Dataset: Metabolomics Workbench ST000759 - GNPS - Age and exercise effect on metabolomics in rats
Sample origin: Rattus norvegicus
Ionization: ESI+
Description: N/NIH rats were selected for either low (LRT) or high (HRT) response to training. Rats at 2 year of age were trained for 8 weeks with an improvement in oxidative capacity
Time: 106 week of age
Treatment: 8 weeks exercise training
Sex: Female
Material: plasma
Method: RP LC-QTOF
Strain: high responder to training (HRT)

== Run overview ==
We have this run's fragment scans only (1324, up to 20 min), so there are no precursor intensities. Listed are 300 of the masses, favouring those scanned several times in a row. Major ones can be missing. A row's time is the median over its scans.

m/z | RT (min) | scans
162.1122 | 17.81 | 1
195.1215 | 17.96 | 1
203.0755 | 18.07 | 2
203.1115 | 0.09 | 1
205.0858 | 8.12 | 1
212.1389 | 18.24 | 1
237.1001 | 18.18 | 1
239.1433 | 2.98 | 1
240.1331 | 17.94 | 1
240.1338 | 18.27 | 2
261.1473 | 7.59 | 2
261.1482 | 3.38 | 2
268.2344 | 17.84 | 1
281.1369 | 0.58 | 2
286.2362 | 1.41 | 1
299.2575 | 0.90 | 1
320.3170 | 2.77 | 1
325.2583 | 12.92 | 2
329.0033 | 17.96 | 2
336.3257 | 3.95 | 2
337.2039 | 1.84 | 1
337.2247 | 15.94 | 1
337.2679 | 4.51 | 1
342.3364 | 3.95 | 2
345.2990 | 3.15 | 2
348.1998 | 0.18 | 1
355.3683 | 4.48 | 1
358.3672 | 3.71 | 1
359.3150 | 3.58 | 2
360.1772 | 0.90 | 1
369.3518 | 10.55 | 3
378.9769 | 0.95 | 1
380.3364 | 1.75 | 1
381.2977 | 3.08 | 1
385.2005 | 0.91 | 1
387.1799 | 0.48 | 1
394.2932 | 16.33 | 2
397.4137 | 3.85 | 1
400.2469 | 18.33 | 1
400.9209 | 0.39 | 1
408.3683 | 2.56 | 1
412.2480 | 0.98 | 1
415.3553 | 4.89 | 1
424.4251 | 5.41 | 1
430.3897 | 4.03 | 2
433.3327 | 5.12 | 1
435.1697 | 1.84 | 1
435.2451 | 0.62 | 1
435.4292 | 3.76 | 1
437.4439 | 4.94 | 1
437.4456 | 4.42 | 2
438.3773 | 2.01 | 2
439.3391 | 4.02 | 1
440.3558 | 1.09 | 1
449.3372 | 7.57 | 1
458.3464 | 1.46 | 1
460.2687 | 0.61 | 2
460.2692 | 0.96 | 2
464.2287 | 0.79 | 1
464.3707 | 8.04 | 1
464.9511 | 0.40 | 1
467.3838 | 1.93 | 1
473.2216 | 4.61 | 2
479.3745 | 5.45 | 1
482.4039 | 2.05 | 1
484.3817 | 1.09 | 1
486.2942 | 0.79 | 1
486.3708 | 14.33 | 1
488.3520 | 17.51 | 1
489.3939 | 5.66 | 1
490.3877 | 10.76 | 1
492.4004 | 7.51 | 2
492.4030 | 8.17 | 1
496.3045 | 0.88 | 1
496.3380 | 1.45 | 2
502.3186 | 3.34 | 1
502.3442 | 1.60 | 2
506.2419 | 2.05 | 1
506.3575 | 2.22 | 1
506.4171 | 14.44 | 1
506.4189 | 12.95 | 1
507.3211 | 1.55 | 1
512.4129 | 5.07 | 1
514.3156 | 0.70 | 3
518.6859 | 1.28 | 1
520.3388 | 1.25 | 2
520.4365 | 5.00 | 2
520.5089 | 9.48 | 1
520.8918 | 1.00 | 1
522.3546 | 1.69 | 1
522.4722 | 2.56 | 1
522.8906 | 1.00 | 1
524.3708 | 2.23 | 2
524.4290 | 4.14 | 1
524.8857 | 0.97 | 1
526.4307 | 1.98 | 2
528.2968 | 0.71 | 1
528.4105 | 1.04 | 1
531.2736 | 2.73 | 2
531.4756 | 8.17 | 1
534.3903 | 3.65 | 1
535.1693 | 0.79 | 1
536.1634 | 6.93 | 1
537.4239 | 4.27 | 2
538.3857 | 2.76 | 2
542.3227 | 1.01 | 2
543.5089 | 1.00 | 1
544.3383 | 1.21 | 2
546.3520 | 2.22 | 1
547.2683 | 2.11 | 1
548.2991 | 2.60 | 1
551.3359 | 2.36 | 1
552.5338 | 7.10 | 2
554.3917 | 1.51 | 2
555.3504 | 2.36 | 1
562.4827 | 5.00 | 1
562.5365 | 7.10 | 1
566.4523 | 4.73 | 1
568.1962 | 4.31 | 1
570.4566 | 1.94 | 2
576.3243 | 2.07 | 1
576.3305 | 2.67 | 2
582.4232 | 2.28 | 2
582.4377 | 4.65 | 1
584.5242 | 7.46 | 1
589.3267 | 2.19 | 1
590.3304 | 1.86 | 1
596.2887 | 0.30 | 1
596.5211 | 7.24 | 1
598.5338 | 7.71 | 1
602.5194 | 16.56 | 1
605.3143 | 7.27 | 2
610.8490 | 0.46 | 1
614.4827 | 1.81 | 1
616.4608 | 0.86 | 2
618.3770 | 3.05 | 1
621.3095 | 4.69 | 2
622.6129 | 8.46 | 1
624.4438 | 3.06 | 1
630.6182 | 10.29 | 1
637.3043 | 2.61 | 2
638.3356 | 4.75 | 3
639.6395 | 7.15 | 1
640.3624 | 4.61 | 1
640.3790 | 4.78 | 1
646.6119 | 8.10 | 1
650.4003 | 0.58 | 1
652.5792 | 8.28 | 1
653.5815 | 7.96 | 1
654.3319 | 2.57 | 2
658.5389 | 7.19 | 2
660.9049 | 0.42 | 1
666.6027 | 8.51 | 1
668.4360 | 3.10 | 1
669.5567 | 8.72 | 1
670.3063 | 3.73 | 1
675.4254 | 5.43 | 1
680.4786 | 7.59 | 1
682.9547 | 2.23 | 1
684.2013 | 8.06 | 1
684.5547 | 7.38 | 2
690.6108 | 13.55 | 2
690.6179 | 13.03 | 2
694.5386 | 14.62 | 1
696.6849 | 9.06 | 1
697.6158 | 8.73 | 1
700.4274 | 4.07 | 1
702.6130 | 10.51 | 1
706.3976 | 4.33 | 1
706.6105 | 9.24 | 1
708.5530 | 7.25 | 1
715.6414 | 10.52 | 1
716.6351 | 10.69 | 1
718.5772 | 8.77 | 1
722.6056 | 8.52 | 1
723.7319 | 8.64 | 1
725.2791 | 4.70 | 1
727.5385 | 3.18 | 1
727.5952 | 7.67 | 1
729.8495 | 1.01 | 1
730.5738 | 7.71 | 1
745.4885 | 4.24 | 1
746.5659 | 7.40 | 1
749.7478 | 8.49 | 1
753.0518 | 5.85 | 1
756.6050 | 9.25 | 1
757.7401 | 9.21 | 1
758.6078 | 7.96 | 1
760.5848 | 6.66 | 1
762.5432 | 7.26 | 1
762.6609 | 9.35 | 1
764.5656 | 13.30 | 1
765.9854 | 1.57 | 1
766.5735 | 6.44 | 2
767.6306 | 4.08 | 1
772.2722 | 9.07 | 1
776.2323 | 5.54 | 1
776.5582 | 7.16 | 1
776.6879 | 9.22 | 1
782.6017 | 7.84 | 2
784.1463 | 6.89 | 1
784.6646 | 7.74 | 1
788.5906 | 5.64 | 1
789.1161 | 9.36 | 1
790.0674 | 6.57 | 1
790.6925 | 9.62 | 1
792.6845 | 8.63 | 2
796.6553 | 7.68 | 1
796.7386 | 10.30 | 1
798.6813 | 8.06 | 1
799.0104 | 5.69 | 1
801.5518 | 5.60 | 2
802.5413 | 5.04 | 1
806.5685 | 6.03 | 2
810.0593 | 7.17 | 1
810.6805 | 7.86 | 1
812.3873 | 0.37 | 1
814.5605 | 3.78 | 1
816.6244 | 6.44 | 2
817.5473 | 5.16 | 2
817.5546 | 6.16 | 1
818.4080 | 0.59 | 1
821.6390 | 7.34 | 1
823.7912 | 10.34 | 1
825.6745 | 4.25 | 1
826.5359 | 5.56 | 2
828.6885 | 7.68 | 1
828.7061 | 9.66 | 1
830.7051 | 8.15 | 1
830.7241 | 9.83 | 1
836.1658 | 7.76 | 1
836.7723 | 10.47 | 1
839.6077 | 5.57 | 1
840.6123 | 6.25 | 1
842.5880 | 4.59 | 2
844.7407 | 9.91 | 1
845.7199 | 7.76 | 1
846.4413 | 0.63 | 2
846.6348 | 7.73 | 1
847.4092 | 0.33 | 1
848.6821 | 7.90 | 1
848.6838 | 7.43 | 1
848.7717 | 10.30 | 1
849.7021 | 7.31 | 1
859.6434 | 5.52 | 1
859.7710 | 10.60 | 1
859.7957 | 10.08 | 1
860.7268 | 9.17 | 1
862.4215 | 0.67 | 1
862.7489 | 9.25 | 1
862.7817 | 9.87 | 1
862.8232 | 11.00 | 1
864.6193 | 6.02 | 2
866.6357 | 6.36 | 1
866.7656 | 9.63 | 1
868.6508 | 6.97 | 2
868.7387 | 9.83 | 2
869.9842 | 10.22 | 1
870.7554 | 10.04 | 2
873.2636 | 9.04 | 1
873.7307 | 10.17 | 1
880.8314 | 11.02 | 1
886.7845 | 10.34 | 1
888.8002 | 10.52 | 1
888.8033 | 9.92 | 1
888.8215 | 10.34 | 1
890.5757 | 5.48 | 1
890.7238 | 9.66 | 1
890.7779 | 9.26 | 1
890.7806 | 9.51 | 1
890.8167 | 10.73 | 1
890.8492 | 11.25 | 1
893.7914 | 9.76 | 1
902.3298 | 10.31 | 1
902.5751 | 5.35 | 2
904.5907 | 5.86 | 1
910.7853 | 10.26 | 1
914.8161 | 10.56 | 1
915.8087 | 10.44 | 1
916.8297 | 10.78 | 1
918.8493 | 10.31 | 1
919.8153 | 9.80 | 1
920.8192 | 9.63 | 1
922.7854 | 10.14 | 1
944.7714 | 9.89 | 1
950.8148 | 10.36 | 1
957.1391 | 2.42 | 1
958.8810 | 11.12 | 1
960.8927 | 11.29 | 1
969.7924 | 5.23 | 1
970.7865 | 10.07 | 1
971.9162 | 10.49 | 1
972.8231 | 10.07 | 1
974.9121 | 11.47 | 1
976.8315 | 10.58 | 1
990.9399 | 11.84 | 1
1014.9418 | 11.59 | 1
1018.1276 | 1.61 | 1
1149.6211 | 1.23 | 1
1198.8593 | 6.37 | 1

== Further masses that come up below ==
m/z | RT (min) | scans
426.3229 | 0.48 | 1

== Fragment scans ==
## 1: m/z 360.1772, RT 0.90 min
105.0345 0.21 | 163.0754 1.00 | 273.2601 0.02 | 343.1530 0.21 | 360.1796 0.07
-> [M+NH4]+ of C20H22O5; a weak lead is Di(propylene glycol) dibenzoate, CC(COCC(C)OC(=O)c1ccccc1)OC(=O)c1ccccc1 or something close to it.
Possible structures for C20H22O5 [M+NH4]+ (probability):
  Di(propylene glycol) dibenzoate, CC(COCC(C)OC(=O)c1ccccc1)OC(=O)c1ccccc1, p=0.29
  2-(2-benzoyloxypropoxy)propyl benzoate, CC(COC(=O)c1ccccc1)OCC(C)OC(=O)c1ccccc1, p=0.10
  2-(1-benzoyloxypropan-2-yloxy)propyl benzoate, CC(COC(=O)c1ccccc1)OC(C)COC(=O)c1ccccc1, p=0.08
  3-(3-benzoyloxypropoxy)propyl benzoate, O=C(OCCCOCCCOC(=O)c1ccccc1)c1ccccc1, p=0.07
  none of these, p=0.46
Peaks:
  360.1796 C20H26NO5+ precursor
  343.1530 C20H23O5+ loss of NH3
  163.0754 C10H11O2+ loss of C10H15NO3
  105.0345 C7H5O+

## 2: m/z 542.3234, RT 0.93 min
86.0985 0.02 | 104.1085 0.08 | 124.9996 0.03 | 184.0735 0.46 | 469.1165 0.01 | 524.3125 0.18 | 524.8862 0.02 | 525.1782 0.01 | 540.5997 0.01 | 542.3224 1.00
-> Lipid: LPC 20:5 (C28H48NO7P, [M+H]+). Double-bond position and branching are not determined.
Peaks:
  542.3224 C28H49NO7P+ precursor
  524.3125 C28H47NO6P+ loss of H2O
  184.0735 C5H15NO4P+
  124.9996 C2H6O4P+

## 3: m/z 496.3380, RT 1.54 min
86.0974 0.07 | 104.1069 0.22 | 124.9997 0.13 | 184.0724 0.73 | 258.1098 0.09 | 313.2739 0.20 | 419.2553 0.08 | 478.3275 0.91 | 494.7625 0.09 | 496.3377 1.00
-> LPC 16:0, C24H50NO7P, [M+H]+; lysophosphatidylcholine by its class-specific fragments. Branching and the place of the chain on the backbone are not determined.
Peaks:
  496.3377 C24H51NO7P+ precursor
  478.3275 C24H49NO6P+ loss of H2O
  419.2553 C21H40O6P+
  313.2739 C19H37O3+ loss of C5H14NO4P
  258.1098 C8H21NO6P+
  184.0724 C5H15NO4P+
  124.9997 C2H6O4P+
  104.1069 C5H14NO+
  86.0974 C5H12N+

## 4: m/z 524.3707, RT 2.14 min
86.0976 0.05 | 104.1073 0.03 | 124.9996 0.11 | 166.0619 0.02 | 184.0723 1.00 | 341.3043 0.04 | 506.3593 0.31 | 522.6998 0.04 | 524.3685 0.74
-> Fragments are those of a lysophosphatidylcholine. Mass fits LPC 18:0, C26H54NO7P, as [M+H]+. The spectrum gives chain length, not branching or attachment site.
Peaks:
  524.3685 C26H55NO7P+ precursor
  506.3593 C26H53NO6P+ loss of H2O
  184.0723 C5H15NO4P+
  124.9996 C2H6O4P+

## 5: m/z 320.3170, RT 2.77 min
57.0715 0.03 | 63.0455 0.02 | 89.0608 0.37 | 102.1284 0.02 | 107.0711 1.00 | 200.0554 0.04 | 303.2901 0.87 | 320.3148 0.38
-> [M+NH4]+ of C18H38O3; a weak lead is 2-(2-tetradecoxyethoxy)ethanol, CCCCCCCCCCCCCCOCCOCCO or something close to it.
Peaks:
  320.3148 C18H42NO3+ precursor
  303.2901 C18H39O3+ loss of NH3
  107.0711 C4H11O3+

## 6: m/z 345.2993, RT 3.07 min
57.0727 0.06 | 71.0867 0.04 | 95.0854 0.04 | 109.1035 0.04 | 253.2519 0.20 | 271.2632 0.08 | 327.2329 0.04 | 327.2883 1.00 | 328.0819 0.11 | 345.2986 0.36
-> Tentatively the lipid MG 17:0 (C20H40O4, [M+H]+).
Peaks:
  345.2986 C20H41O4+ precursor
  327.2883 C20H39O3+ loss of H2O
  271.2632 C17H35O2+ loss of C3H6O2
  253.2519 C17H33O+ loss of C3H8O3

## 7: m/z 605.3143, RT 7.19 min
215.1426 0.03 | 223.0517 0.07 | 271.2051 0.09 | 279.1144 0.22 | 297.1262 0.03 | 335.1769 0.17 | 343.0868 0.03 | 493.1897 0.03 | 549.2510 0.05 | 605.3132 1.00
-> [M+H]+ of C33H50O6P2. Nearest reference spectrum Bis (2,4-di-tert-butylphenyl) pentaerythritol diphosphite, CC(C)(C)c1ccc(OP2OCC3(CO2)COP(Oc2ccc(C(C)(C)C)cc2C(C)(C)C)OC3)c(C(C)(C)C)c1; the fit is partial, so an isomer is as likely.
Peaks:
  605.3132 C33H51O6P2+ precursor
  279.1144 C15H20O3P+
  271.2051 C19H27O+
  223.0517 C11H12O3P+
  215.1426 C15H19O+

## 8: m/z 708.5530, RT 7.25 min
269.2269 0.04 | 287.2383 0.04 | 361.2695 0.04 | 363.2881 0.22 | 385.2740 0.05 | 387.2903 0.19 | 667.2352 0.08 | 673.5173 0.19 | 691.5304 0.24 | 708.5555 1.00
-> DG 42:9, C45H70O5, [M+NH4]+; diacylglycerol by its class-specific fragments.
Peaks:
  708.5555 C45H74NO5+ precursor
  691.5304 C45H71O5+ loss of NH3
  673.5173 C45H69O4+ loss of H2O + NH3
  387.2903 C25H39O3+
  385.2740 C25H37O3+
  363.2881 C23H39O3+
  287.2383 C20H31O+
  269.2269 C20H29+

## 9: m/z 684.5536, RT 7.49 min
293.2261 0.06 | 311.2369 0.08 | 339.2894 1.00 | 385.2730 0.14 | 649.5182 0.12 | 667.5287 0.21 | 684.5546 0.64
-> [M+NH4]+ of DG 18:1_22:6, C43H70O5 (rule-based lipid annotation). Double-bond positions are not determined.
Peaks:
  684.5546 C43H74NO5+ precursor
  667.5287 C43H71O5+ loss of NH3
  649.5182 C43H69O4+ loss of H2O + NH3
  385.2730 C25H37O3+
  339.2894 C21H39O3+
  311.2369 C22H31O+
  293.2261 C22H29+

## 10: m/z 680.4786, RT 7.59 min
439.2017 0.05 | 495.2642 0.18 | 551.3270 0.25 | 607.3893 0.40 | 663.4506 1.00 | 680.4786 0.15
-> [M+NH4]+ of C42H63O4P, probably Tris(2,4-di-tert-butylphenyl)phosphate, CC(C)(C)c1ccc(OP(=O)(Oc2ccc(C(C)(C)C)cc2C(C)(C)C)Oc2ccc(C(C)(C)C)cc2C(C)(C)C)c(C(C)(C)C)c1.
Possible structures for C42H63O4P [M+NH4]+ (probability):
  Tris(2,4-di-tert-butylphenyl)phosphate, CC(C)(C)c1ccc(OP(=O)(Oc2ccc(C(C)(C)C)cc2C(C)(C)C)Oc2ccc(C(C)(C)C)cc2C(C)(C)C)c(C(C)(C)C)c1, p=0.73
  tris(3,5-ditert-butylphenyl) phosphate, CC(C)(C)c1cc(OP(=O)(Oc2cc(C(C)(C)C)cc(C(C)(C)C)c2)Oc2cc(C(C)(C)C)cc(C(C)(C)C)c2)cc(C(C)(C)C)c1, p=0.04
  none of these, p=0.23
Peaks:
  680.4786 C42H67NO4P+ precursor
  663.4506 C42H64O4P+ loss of NH3
  607.3893 C38H56O4P+ loss of C4H11N
  551.3270 C34H48O4P+ loss of C8H19N
  495.2642 C30H40O4P+ loss of C12H27N
  439.2017 C26H32O4P+

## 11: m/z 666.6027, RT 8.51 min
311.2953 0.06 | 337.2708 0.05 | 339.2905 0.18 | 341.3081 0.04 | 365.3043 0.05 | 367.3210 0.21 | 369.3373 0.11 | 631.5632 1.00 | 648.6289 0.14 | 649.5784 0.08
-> Level 3: DG 38:2 | C41H76O5 | [M+NH4]+.
Peaks:
  649.5784 C41H77O5+ loss of NH3
  631.5632 C41H75O4+ loss of H2O + NH3
  369.3373 C23H45O3+
  367.3210 C23H43O3+
  365.3043 C23H41O3+
  339.2905 C21H39O3+
  311.2953 C20H39O2+

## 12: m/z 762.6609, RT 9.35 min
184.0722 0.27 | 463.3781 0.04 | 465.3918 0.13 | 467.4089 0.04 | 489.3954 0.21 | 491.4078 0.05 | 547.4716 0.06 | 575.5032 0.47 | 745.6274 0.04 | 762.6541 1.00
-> [M+NH4]+ of TG 44:3, C47H84O6 (rule-based lipid annotation).
Peaks:
  762.6541 C47H88NO6+ precursor
  575.5032 C37H67O4+ loss of C10H21NO2
  547.4716 C35H63O4+
  491.4078 C31H55O4+
  489.3954 C31H53O4+
  467.4089 C29H55O4+
  465.3918 C29H53O4+
  463.3781 C29H51O4+

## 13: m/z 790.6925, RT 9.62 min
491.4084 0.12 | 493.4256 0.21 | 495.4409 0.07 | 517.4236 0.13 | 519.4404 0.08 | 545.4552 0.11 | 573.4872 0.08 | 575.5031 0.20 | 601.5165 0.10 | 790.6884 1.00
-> Lipid: TG 46:3 (C49H88O6, [M+NH4]+).
Peaks:
  790.6884 C49H92NO6+ precursor
  601.5165 C39H69O4+ loss of C10H23NO2
  575.5031 C37H67O4+
  573.4872 C37H65O4+
  545.4552 C35H61O4+
  519.4404 C33H59O4+
  517.4236 C33H57O4+
  495.4409 C31H59O4+
  493.4256 C31H57O4+
  491.4084 C31H55O4+

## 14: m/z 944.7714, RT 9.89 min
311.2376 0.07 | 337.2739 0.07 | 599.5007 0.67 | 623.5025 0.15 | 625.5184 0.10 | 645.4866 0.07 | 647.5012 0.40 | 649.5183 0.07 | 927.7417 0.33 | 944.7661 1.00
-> triacylglycerol; TG 58:10; C61H98O6; [M+NH4]+.
Peaks:
  944.7661 C61H102NO6+ precursor
  927.7417 C61H99O6+ loss of NH3
  649.5183 C43H69O4+
  647.5012 C43H67O4+
  645.4866 C43H65O4+
  625.5184 C41H69O4+
  623.5025 C41H67O4+
  599.5007 C39H67O4+
  337.2739 C21H37O3+
  311.2376 C22H31O+

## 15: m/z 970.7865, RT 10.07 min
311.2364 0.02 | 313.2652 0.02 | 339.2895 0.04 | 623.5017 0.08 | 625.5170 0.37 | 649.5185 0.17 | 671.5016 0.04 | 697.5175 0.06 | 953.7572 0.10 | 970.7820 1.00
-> [M+NH4]+ of TG 60:11, C63H100O6 (rule-based lipid annotation). Sum composition; the individual chains are not resolved.
Peaks:
  970.7820 C63H104NO6+ precursor
  953.7572 C63H101O6+ loss of NH3
  697.5175 C47H69O4+
  671.5016 C45H67O4+
  649.5185 C43H69O4+
  625.5170 C41H69O4+
  623.5017 C41H67O4+
  339.2895 C21H39O3+
  311.2364 C22H31O+

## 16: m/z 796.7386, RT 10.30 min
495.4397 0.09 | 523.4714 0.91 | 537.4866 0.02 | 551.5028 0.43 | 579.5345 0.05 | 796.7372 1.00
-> Lipid: TG 46:0 (C49H94O6, [M+NH4]+).
Peaks:
  796.7372 C49H98NO6+ precursor
  579.5345 C37H71O4+
  551.5028 C35H67O4+
  523.4714 C33H63O4+
  495.4397 C31H59O4+

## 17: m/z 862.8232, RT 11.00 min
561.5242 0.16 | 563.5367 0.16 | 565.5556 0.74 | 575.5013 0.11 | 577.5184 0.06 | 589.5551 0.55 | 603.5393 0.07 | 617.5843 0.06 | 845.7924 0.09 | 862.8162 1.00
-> Level 3: C55H104O5 | [M+NH4]+ | TG O-52:2 or isomer.
Peaks:
  862.8162 C55H108NO5+ precursor
  565.5556 C37H73O3+
  563.5367 C37H71O3+

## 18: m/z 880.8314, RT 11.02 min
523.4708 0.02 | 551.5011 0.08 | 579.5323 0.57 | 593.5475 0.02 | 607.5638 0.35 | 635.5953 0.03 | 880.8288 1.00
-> Lipid: TG 52:0 (C55H106O6, [M+NH4]+).
Peaks:
  880.8288 C55H110NO6+ precursor
  635.5953 C41H79O4+
  607.5638 C39H75O4+
  579.5323 C37H71O4+
  551.5011 C35H67O4+
  523.4708 C33H63O4+

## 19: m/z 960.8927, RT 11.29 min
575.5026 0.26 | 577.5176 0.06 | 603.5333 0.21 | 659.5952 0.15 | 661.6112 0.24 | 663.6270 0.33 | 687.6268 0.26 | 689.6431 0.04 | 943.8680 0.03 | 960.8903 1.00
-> Level 3: TG 58:2 | C61H114O6 | [M+NH4]+.
Peaks:
  960.8903 C61H118NO6+ precursor
  943.8680 C61H115O6+ loss of NH3
  689.6431 C45H85O4+
  687.6268 C45H83O4+
  663.6270 C43H83O4+
  661.6112 C43H81O4+
  659.5952 C43H79O4+
  603.5333 C39H71O4+
  577.5176 C37H69O4+
  575.5026 C37H67O4+

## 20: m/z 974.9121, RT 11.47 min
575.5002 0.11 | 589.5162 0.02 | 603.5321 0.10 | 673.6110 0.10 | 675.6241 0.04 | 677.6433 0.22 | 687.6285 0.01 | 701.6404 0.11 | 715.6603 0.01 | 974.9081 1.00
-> Level 3: TG 59:2 | C62H116O6 | [M+NH4]+. Only the total of carbons and double bonds is known.
Peaks:
  974.9081 C62H120NO6+ precursor
  715.6603 C47H87O4+
  701.6404 C46H85O4+
  687.6285 C45H83O4+
  677.6433 C44H85O4+
  675.6241 C44H83O4+
  673.6110 C44H81O4+
  603.5321 C39H71O4+
  589.5162 C38H69O4+
  575.5002 C37H67O4+

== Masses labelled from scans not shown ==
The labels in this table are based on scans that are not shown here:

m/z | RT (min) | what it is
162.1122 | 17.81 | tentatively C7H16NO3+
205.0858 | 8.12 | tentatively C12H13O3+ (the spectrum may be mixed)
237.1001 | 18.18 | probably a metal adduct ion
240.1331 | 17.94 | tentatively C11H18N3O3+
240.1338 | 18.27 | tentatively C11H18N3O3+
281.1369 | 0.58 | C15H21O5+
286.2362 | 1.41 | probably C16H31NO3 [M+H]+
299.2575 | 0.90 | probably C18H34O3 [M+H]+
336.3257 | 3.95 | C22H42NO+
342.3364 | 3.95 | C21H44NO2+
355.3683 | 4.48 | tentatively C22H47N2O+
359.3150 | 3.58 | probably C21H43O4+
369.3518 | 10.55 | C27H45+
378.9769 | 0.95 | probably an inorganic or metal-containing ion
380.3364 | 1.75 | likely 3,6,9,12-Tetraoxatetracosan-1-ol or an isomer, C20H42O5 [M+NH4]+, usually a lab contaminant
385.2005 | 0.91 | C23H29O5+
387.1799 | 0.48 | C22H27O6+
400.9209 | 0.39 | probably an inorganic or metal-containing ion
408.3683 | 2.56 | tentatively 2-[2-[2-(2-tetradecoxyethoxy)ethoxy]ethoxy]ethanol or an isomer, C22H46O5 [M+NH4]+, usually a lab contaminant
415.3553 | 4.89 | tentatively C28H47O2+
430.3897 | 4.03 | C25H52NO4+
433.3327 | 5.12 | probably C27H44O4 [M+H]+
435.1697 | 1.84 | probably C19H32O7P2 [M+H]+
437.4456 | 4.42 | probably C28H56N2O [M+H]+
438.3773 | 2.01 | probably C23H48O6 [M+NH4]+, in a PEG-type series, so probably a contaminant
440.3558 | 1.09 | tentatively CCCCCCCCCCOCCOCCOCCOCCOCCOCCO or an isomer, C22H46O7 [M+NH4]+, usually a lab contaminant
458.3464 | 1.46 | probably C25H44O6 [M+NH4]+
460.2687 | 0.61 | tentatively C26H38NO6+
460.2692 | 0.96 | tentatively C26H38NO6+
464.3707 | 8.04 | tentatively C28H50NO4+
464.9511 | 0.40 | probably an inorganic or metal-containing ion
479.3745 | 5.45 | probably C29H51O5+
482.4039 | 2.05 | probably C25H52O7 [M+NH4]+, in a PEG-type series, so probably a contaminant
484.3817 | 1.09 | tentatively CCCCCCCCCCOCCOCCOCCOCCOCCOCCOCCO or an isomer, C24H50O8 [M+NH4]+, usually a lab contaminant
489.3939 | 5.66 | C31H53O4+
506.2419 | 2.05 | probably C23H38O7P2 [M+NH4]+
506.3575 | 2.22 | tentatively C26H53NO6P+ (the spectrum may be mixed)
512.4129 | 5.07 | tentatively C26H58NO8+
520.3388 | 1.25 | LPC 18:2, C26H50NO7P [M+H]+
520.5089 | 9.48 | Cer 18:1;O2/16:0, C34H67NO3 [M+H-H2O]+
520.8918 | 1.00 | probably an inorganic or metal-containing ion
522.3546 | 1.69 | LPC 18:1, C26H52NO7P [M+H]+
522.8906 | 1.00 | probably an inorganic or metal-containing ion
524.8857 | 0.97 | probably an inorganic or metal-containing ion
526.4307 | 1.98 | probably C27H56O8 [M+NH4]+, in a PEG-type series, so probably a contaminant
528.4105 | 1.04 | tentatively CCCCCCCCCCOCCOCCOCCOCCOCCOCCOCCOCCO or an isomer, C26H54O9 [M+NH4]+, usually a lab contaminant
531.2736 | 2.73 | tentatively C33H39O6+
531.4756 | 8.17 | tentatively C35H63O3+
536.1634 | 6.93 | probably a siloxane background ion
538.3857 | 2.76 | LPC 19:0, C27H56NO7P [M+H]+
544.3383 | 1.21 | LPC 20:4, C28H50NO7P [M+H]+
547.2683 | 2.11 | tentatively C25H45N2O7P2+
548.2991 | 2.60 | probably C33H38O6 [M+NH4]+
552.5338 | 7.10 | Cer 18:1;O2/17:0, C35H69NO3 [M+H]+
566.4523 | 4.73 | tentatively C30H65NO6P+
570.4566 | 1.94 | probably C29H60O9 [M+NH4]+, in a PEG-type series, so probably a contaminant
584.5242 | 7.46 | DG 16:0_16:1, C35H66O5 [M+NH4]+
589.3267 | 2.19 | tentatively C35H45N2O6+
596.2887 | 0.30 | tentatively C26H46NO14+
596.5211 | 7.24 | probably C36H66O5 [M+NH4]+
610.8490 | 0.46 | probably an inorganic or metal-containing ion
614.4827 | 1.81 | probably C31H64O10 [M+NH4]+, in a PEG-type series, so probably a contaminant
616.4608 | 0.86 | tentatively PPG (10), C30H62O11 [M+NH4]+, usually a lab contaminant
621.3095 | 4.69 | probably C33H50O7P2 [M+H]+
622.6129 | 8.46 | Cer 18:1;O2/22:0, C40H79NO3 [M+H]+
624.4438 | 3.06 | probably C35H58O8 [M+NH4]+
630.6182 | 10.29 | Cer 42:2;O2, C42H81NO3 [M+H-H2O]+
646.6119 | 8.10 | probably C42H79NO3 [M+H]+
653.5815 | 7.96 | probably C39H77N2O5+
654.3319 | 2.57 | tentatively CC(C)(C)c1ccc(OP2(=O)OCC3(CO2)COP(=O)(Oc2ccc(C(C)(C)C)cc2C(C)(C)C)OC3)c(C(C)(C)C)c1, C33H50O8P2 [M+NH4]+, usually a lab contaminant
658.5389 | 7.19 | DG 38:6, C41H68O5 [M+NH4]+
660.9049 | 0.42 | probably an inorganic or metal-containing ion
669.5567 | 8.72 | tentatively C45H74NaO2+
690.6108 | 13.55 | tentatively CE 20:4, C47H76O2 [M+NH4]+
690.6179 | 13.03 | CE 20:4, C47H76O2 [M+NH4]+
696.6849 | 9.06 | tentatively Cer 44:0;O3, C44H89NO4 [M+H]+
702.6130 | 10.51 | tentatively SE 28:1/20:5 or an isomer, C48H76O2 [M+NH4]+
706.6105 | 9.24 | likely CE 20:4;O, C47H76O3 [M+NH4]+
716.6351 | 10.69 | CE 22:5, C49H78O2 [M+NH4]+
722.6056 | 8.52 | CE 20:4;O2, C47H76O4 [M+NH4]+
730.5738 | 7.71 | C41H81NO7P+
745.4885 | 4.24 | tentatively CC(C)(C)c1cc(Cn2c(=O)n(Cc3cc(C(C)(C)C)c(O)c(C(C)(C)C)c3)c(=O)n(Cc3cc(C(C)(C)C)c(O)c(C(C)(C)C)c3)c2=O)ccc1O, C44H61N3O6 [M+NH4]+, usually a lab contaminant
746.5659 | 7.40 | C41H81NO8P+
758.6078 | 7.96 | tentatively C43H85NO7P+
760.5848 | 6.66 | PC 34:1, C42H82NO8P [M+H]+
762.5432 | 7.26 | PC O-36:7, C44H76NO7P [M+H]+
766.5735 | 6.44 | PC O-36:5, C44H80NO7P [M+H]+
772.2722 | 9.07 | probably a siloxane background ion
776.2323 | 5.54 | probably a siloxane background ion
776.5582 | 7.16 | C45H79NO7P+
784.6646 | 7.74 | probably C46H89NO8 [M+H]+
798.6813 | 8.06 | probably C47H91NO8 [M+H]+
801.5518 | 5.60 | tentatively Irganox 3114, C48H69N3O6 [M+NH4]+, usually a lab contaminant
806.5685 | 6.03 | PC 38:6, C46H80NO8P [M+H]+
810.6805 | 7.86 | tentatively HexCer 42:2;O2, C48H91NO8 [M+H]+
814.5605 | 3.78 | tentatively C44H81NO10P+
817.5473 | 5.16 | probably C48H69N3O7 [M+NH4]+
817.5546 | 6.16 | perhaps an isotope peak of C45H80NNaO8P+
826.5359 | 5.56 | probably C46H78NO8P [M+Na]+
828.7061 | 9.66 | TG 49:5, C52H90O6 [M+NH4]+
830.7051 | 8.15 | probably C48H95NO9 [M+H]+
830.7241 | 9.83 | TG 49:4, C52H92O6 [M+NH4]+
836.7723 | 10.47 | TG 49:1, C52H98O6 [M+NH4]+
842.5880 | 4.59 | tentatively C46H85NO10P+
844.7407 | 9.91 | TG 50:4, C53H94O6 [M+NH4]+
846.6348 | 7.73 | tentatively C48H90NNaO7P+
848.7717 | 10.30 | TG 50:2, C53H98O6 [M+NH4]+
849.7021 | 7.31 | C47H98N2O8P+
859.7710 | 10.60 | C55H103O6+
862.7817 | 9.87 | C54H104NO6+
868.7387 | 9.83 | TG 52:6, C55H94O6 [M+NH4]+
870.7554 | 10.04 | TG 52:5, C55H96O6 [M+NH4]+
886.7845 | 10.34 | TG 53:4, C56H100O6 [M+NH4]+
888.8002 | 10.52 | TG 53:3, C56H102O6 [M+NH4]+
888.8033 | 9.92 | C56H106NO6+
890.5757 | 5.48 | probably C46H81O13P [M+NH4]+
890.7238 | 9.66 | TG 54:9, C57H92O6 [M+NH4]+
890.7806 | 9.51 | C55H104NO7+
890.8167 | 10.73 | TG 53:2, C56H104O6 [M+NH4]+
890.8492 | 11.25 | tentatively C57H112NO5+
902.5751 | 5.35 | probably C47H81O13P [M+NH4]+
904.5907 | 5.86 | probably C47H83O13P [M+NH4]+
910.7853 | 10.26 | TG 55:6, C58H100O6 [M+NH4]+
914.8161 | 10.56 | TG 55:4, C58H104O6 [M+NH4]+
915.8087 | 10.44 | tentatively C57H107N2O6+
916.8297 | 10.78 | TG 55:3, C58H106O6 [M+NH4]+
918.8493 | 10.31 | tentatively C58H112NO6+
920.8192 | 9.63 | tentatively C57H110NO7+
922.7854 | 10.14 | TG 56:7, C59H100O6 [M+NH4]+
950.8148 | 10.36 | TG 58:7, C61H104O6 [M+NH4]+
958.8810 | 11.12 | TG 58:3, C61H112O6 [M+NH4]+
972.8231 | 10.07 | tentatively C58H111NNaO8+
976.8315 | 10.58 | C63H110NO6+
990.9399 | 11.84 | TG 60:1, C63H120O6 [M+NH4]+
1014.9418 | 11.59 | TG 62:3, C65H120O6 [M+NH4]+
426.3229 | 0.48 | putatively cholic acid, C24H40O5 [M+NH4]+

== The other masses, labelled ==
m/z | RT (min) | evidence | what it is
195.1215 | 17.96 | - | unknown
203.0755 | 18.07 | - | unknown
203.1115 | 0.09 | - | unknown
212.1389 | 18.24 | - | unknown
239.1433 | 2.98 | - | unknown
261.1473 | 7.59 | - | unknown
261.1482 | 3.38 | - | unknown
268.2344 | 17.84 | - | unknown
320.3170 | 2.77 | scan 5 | tentatively 2-(2-tetradecoxyethoxy)ethanol or an isomer, C18H38O3 [M+NH4]+, usually a lab contaminant
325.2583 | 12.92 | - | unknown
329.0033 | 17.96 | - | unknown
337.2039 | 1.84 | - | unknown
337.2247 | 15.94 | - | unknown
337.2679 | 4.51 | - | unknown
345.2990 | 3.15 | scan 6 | tentatively MG 17:0, C20H40O4 [M+H]+
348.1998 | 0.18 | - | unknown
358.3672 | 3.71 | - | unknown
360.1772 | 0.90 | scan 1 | tentatively Di(propylene glycol) dibenzoate or an isomer, C20H22O5 [M+NH4]+, usually a lab contaminant
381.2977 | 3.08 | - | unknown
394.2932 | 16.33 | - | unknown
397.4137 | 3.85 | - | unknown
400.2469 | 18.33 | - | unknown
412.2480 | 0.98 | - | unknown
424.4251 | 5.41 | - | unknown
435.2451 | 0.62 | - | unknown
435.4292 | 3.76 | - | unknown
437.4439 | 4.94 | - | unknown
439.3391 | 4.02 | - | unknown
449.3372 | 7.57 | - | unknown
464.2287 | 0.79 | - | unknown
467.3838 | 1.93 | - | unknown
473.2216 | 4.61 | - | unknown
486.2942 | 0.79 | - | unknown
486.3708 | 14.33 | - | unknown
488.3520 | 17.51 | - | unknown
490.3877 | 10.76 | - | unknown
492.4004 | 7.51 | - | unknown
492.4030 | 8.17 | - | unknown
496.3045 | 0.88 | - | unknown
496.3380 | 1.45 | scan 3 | LPC 16:0, C24H50NO7P [M+H]+
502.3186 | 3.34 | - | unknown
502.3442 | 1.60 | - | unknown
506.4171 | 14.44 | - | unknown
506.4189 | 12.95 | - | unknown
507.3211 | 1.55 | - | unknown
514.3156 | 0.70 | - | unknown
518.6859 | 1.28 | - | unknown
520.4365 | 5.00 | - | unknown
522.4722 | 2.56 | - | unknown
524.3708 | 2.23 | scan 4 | LPC 18:0, C26H54NO7P [M+H]+
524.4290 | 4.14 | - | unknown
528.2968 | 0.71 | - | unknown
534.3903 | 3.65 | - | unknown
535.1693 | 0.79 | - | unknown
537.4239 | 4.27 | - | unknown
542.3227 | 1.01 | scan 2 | LPC 20:5, C28H48NO7P [M+H]+
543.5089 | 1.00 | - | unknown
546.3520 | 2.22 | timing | probably [M+Na]+ of the molecule that gives 524.3708 (LPC 18:0)
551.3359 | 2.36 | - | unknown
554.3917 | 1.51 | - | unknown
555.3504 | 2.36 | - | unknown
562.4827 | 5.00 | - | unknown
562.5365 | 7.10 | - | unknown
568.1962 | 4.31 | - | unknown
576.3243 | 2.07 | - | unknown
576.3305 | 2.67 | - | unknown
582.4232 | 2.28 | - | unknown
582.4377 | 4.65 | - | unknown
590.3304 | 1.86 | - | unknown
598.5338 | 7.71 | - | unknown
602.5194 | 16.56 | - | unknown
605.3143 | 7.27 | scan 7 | tentatively Bis (2,4-di-tert-butylphenyl) pentaerythritol diphosphite or an isomer, C33H50O6P2 [M+H]+, usually a lab contaminant
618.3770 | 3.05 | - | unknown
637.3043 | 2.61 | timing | probably [M+H]+ of the molecule that gives 654.3319 (C33H50O8P2), usually a lab contaminant
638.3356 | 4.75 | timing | probably [M+NH4]+ of the molecule that gives 621.3095 (C33H50O7P2)
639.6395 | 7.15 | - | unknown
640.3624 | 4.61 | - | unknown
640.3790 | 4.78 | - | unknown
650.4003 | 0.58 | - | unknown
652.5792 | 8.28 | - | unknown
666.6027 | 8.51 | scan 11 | DG 38:2, C41H76O5 [M+NH4]+
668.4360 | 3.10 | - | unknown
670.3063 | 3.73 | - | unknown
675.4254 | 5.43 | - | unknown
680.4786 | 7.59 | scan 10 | likely Tris(2,4-di-tert-butylphenyl)phosphate, C42H63O4P [M+NH4]+, usually a lab contaminant
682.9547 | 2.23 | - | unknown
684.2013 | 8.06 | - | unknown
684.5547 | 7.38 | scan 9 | DG 18:1_22:6, C43H70O5 [M+NH4]+
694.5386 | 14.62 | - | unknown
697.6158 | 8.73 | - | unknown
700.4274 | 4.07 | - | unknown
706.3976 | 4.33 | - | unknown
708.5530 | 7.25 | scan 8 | DG 42:9, C45H70O5 [M+NH4]+
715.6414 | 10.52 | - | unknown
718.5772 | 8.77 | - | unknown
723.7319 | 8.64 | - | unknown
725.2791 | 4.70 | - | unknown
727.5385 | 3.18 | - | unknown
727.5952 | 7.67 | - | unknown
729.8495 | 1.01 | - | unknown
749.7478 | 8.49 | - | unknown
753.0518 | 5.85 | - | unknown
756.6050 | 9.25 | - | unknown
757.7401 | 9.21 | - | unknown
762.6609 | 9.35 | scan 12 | TG 44:3, C47H84O6 [M+NH4]+
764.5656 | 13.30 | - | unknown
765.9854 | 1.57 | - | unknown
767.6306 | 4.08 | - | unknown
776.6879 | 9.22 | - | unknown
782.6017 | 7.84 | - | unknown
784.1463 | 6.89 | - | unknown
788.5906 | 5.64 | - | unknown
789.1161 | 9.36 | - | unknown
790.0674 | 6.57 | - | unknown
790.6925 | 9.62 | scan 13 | TG 46:3, C49H88O6 [M+NH4]+
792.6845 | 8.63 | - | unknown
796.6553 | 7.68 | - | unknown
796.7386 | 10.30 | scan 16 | TG 46:0, C49H94O6 [M+NH4]+
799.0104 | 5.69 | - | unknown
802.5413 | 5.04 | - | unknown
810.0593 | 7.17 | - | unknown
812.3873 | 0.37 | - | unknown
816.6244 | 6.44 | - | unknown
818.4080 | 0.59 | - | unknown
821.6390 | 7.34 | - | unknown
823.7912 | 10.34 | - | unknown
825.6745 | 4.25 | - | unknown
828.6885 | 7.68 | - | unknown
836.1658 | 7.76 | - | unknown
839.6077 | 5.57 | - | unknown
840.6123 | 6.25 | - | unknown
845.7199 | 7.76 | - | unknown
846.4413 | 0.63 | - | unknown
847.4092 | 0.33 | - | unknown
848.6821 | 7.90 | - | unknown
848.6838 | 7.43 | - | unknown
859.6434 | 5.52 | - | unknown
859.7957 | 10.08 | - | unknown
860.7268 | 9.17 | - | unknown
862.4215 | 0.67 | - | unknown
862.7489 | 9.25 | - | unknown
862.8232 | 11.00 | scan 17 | tentatively TG O-52:2 or an isomer, C55H104O5 [M+NH4]+
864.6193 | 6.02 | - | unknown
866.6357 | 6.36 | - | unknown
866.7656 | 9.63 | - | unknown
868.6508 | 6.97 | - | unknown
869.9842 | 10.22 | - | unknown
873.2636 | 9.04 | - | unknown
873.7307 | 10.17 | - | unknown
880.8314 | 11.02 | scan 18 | TG 52:0, C55H106O6 [M+NH4]+
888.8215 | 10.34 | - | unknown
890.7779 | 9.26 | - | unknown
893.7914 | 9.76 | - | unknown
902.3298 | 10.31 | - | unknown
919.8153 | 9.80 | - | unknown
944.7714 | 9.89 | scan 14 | TG 58:10, C61H98O6 [M+NH4]+
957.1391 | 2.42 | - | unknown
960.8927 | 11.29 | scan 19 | TG 58:2, C61H114O6 [M+NH4]+
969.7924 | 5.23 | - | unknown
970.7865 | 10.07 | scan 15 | TG 60:11, C63H100O6 [M+NH4]+
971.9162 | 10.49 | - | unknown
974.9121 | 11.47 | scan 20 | TG 59:2, C62H116O6 [M+NH4]+
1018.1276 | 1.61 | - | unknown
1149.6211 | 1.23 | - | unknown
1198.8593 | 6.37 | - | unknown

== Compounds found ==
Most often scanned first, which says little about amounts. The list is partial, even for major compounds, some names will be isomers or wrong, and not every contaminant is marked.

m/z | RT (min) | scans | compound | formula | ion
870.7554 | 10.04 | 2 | TG 52:5 | C55H96O6 | [M+NH4]+
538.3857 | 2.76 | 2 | LPC 19:0 | C27H56NO7P | [M+H]+
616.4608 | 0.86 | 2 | tentatively PPG (10), usually a lab contaminant | C30H62O11 | [M+NH4]+
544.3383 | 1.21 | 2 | LPC 20:4 | C28H50NO7P | [M+H]+
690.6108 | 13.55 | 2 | tentatively CE 20:4 | C47H76O2 | [M+NH4]+
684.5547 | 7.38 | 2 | DG 18:1_22:6 | C43H70O5 | [M+NH4]+
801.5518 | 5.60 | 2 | tentatively Irganox 3114, usually a lab contaminant | C48H69N3O6 | [M+NH4]+
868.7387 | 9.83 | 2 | TG 52:6 | C55H94O6 | [M+NH4]+
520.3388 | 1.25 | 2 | LPC 18:2 | C26H50NO7P | [M+H]+
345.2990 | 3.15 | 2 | tentatively MG 17:0 | C20H40O4 | [M+H]+
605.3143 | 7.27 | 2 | tentatively Bis (2,4-di-tert-butylphenyl) pentaerythritol diphosphite or an isomer, usually a lab contaminant | C33H50O6P2 | [M+H]+
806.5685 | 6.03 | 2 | PC 38:6 | C46H80NO8P | [M+H]+
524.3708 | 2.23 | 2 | LPC 18:0 | C26H54NO7P | [M+H]+
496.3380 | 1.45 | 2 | LPC 16:0 | C24H50NO7P | [M+H]+
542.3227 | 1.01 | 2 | LPC 20:5 | C28H48NO7P | [M+H]+
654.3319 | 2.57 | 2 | tentatively CC(C)(C)c1ccc(OP2(=O)OCC3(CO2)COP(=O)(Oc2ccc(C(C)(C)C)cc2C(C)(C)C)OC3)c(C(C)(C)C)c1, usually a lab contaminant | C33H50O8P2 | [M+NH4]+
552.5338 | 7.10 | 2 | Cer 18:1;O2/17:0 | C35H69NO3 | [M+H]+
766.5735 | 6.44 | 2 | PC O-36:5 | C44H80NO7P | [M+H]+
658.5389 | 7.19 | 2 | DG 38:6 | C41H68O5 | [M+NH4]+
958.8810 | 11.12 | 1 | TG 58:3 | C61H112O6 | [M+NH4]+
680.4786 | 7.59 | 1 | likely Tris(2,4-di-tert-butylphenyl)phosphate, usually a lab contaminant | C42H63O4P | [M+NH4]+
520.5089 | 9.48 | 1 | Cer 18:1;O2/16:0 | C34H67NO3 | [M+H-H2O]+
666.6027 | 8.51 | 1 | DG 38:2 | C41H76O5 | [M+NH4]+
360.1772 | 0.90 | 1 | tentatively Di(propylene glycol) dibenzoate or an isomer, usually a lab contaminant | C20H22O5 | [M+NH4]+
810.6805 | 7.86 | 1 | tentatively HexCer 42:2;O2 | C48H91NO8 | [M+H]+
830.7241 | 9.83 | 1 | TG 49:4 | C52H92O6 | [M+NH4]+
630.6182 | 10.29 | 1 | Cer 42:2;O2 | C42H81NO3 | [M+H-H2O]+
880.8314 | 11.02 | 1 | TG 52:0 | C55H106O6 | [M+NH4]+
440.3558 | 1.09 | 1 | tentatively CCCCCCCCCCOCCOCCOCCOCCOCCOCCO or an isomer, usually a lab contaminant | C22H46O7 | [M+NH4]+
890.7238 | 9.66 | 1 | TG 54:9 | C57H92O6 | [M+NH4]+
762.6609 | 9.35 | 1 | TG 44:3 | C47H84O6 | [M+NH4]+
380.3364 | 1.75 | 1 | likely 3,6,9,12-Tetraoxatetracosan-1-ol or an isomer, usually a lab contaminant | C20H42O5 | [M+NH4]+
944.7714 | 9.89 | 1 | TG 58:10 | C61H98O6 | [M+NH4]+
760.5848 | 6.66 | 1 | PC 34:1 | C42H82NO8P | [M+H]+
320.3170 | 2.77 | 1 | tentatively 2-(2-tetradecoxyethoxy)ethanol or an isomer, usually a lab contaminant | C18H38O3 | [M+NH4]+
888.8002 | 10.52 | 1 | TG 53:3 | C56H102O6 | [M+NH4]+
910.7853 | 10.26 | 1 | TG 55:6 | C58H100O6 | [M+NH4]+
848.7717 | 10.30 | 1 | TG 50:2 | C53H98O6 | [M+NH4]+
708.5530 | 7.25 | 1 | DG 42:9 | C45H70O5 | [M+NH4]+
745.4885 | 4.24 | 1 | tentatively CC(C)(C)c1cc(Cn2c(=O)n(Cc3cc(C(C)(C)C)c(O)c(C(C)(C)C)c3)c(=O)n(Cc3cc(C(C)(C)C)c(O)c(C(C)(C)C)c3)c2=O)ccc1O, usually a lab contaminant | C44H61N3O6 | [M+NH4]+
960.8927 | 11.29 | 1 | TG 58:2 | C61H114O6 | [M+NH4]+
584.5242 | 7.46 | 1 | DG 16:0_16:1 | C35H66O5 | [M+NH4]+
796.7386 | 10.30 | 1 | TG 46:0 | C49H94O6 | [M+NH4]+
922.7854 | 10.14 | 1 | TG 56:7 | C59H100O6 | [M+NH4]+
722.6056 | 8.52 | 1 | CE 20:4;O2 | C47H76O4 | [M+NH4]+
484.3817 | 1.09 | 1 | tentatively CCCCCCCCCCOCCOCCOCCOCCOCCOCCOCCO or an isomer, usually a lab contaminant | C24H50O8 | [M+NH4]+
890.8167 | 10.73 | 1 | TG 53:2 | C56H104O6 | [M+NH4]+
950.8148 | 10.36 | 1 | TG 58:7 | C61H104O6 | [M+NH4]+
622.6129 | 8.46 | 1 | Cer 18:1;O2/22:0 | C40H79NO3 | [M+H]+
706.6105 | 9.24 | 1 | likely CE 20:4;O | C47H76O3 | [M+NH4]+
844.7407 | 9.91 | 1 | TG 50:4 | C53H94O6 | [M+NH4]+
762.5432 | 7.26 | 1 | PC O-36:7 | C44H76NO7P | [M+H]+
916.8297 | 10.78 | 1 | TG 55:3 | C58H106O6 | [M+NH4]+
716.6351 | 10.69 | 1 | CE 22:5 | C49H78O2 | [M+NH4]+
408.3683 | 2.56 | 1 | tentatively 2-[2-[2-(2-tetradecoxyethoxy)ethoxy]ethoxy]ethanol or an isomer, usually a lab contaminant | C22H46O5 | [M+NH4]+
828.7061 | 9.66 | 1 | TG 49:5 | C52H90O6 | [M+NH4]+
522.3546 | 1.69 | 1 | LPC 18:1 | C26H52NO7P | [M+H]+
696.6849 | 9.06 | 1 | tentatively Cer 44:0;O3 | C44H89NO4 | [M+H]+
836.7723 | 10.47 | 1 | TG 49:1 | C52H98O6 | [M+NH4]+
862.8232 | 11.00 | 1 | tentatively TG O-52:2 or an isomer | C55H104O5 | [M+NH4]+
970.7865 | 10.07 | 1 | TG 60:11 | C63H100O6 | [M+NH4]+
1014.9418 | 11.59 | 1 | TG 62:3 | C65H120O6 | [M+NH4]+
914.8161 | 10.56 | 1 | TG 55:4 | C58H104O6 | [M+NH4]+
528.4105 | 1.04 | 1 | tentatively CCCCCCCCCCOCCOCCOCCOCCOCCOCCOCCOCCO or an isomer, usually a lab contaminant | C26H54O9 | [M+NH4]+
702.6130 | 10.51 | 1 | tentatively SE 28:1/20:5 or an isomer | C48H76O2 | [M+NH4]+
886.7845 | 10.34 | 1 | TG 53:4 | C56H100O6 | [M+NH4]+
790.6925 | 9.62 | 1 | TG 46:3 | C49H88O6 | [M+NH4]+
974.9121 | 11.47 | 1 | TG 59:2 | C62H116O6 | [M+NH4]+
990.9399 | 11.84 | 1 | TG 60:1 | C63H120O6 | [M+NH4]+
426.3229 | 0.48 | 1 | putatively cholic acid | C24H40O5 | [M+NH4]+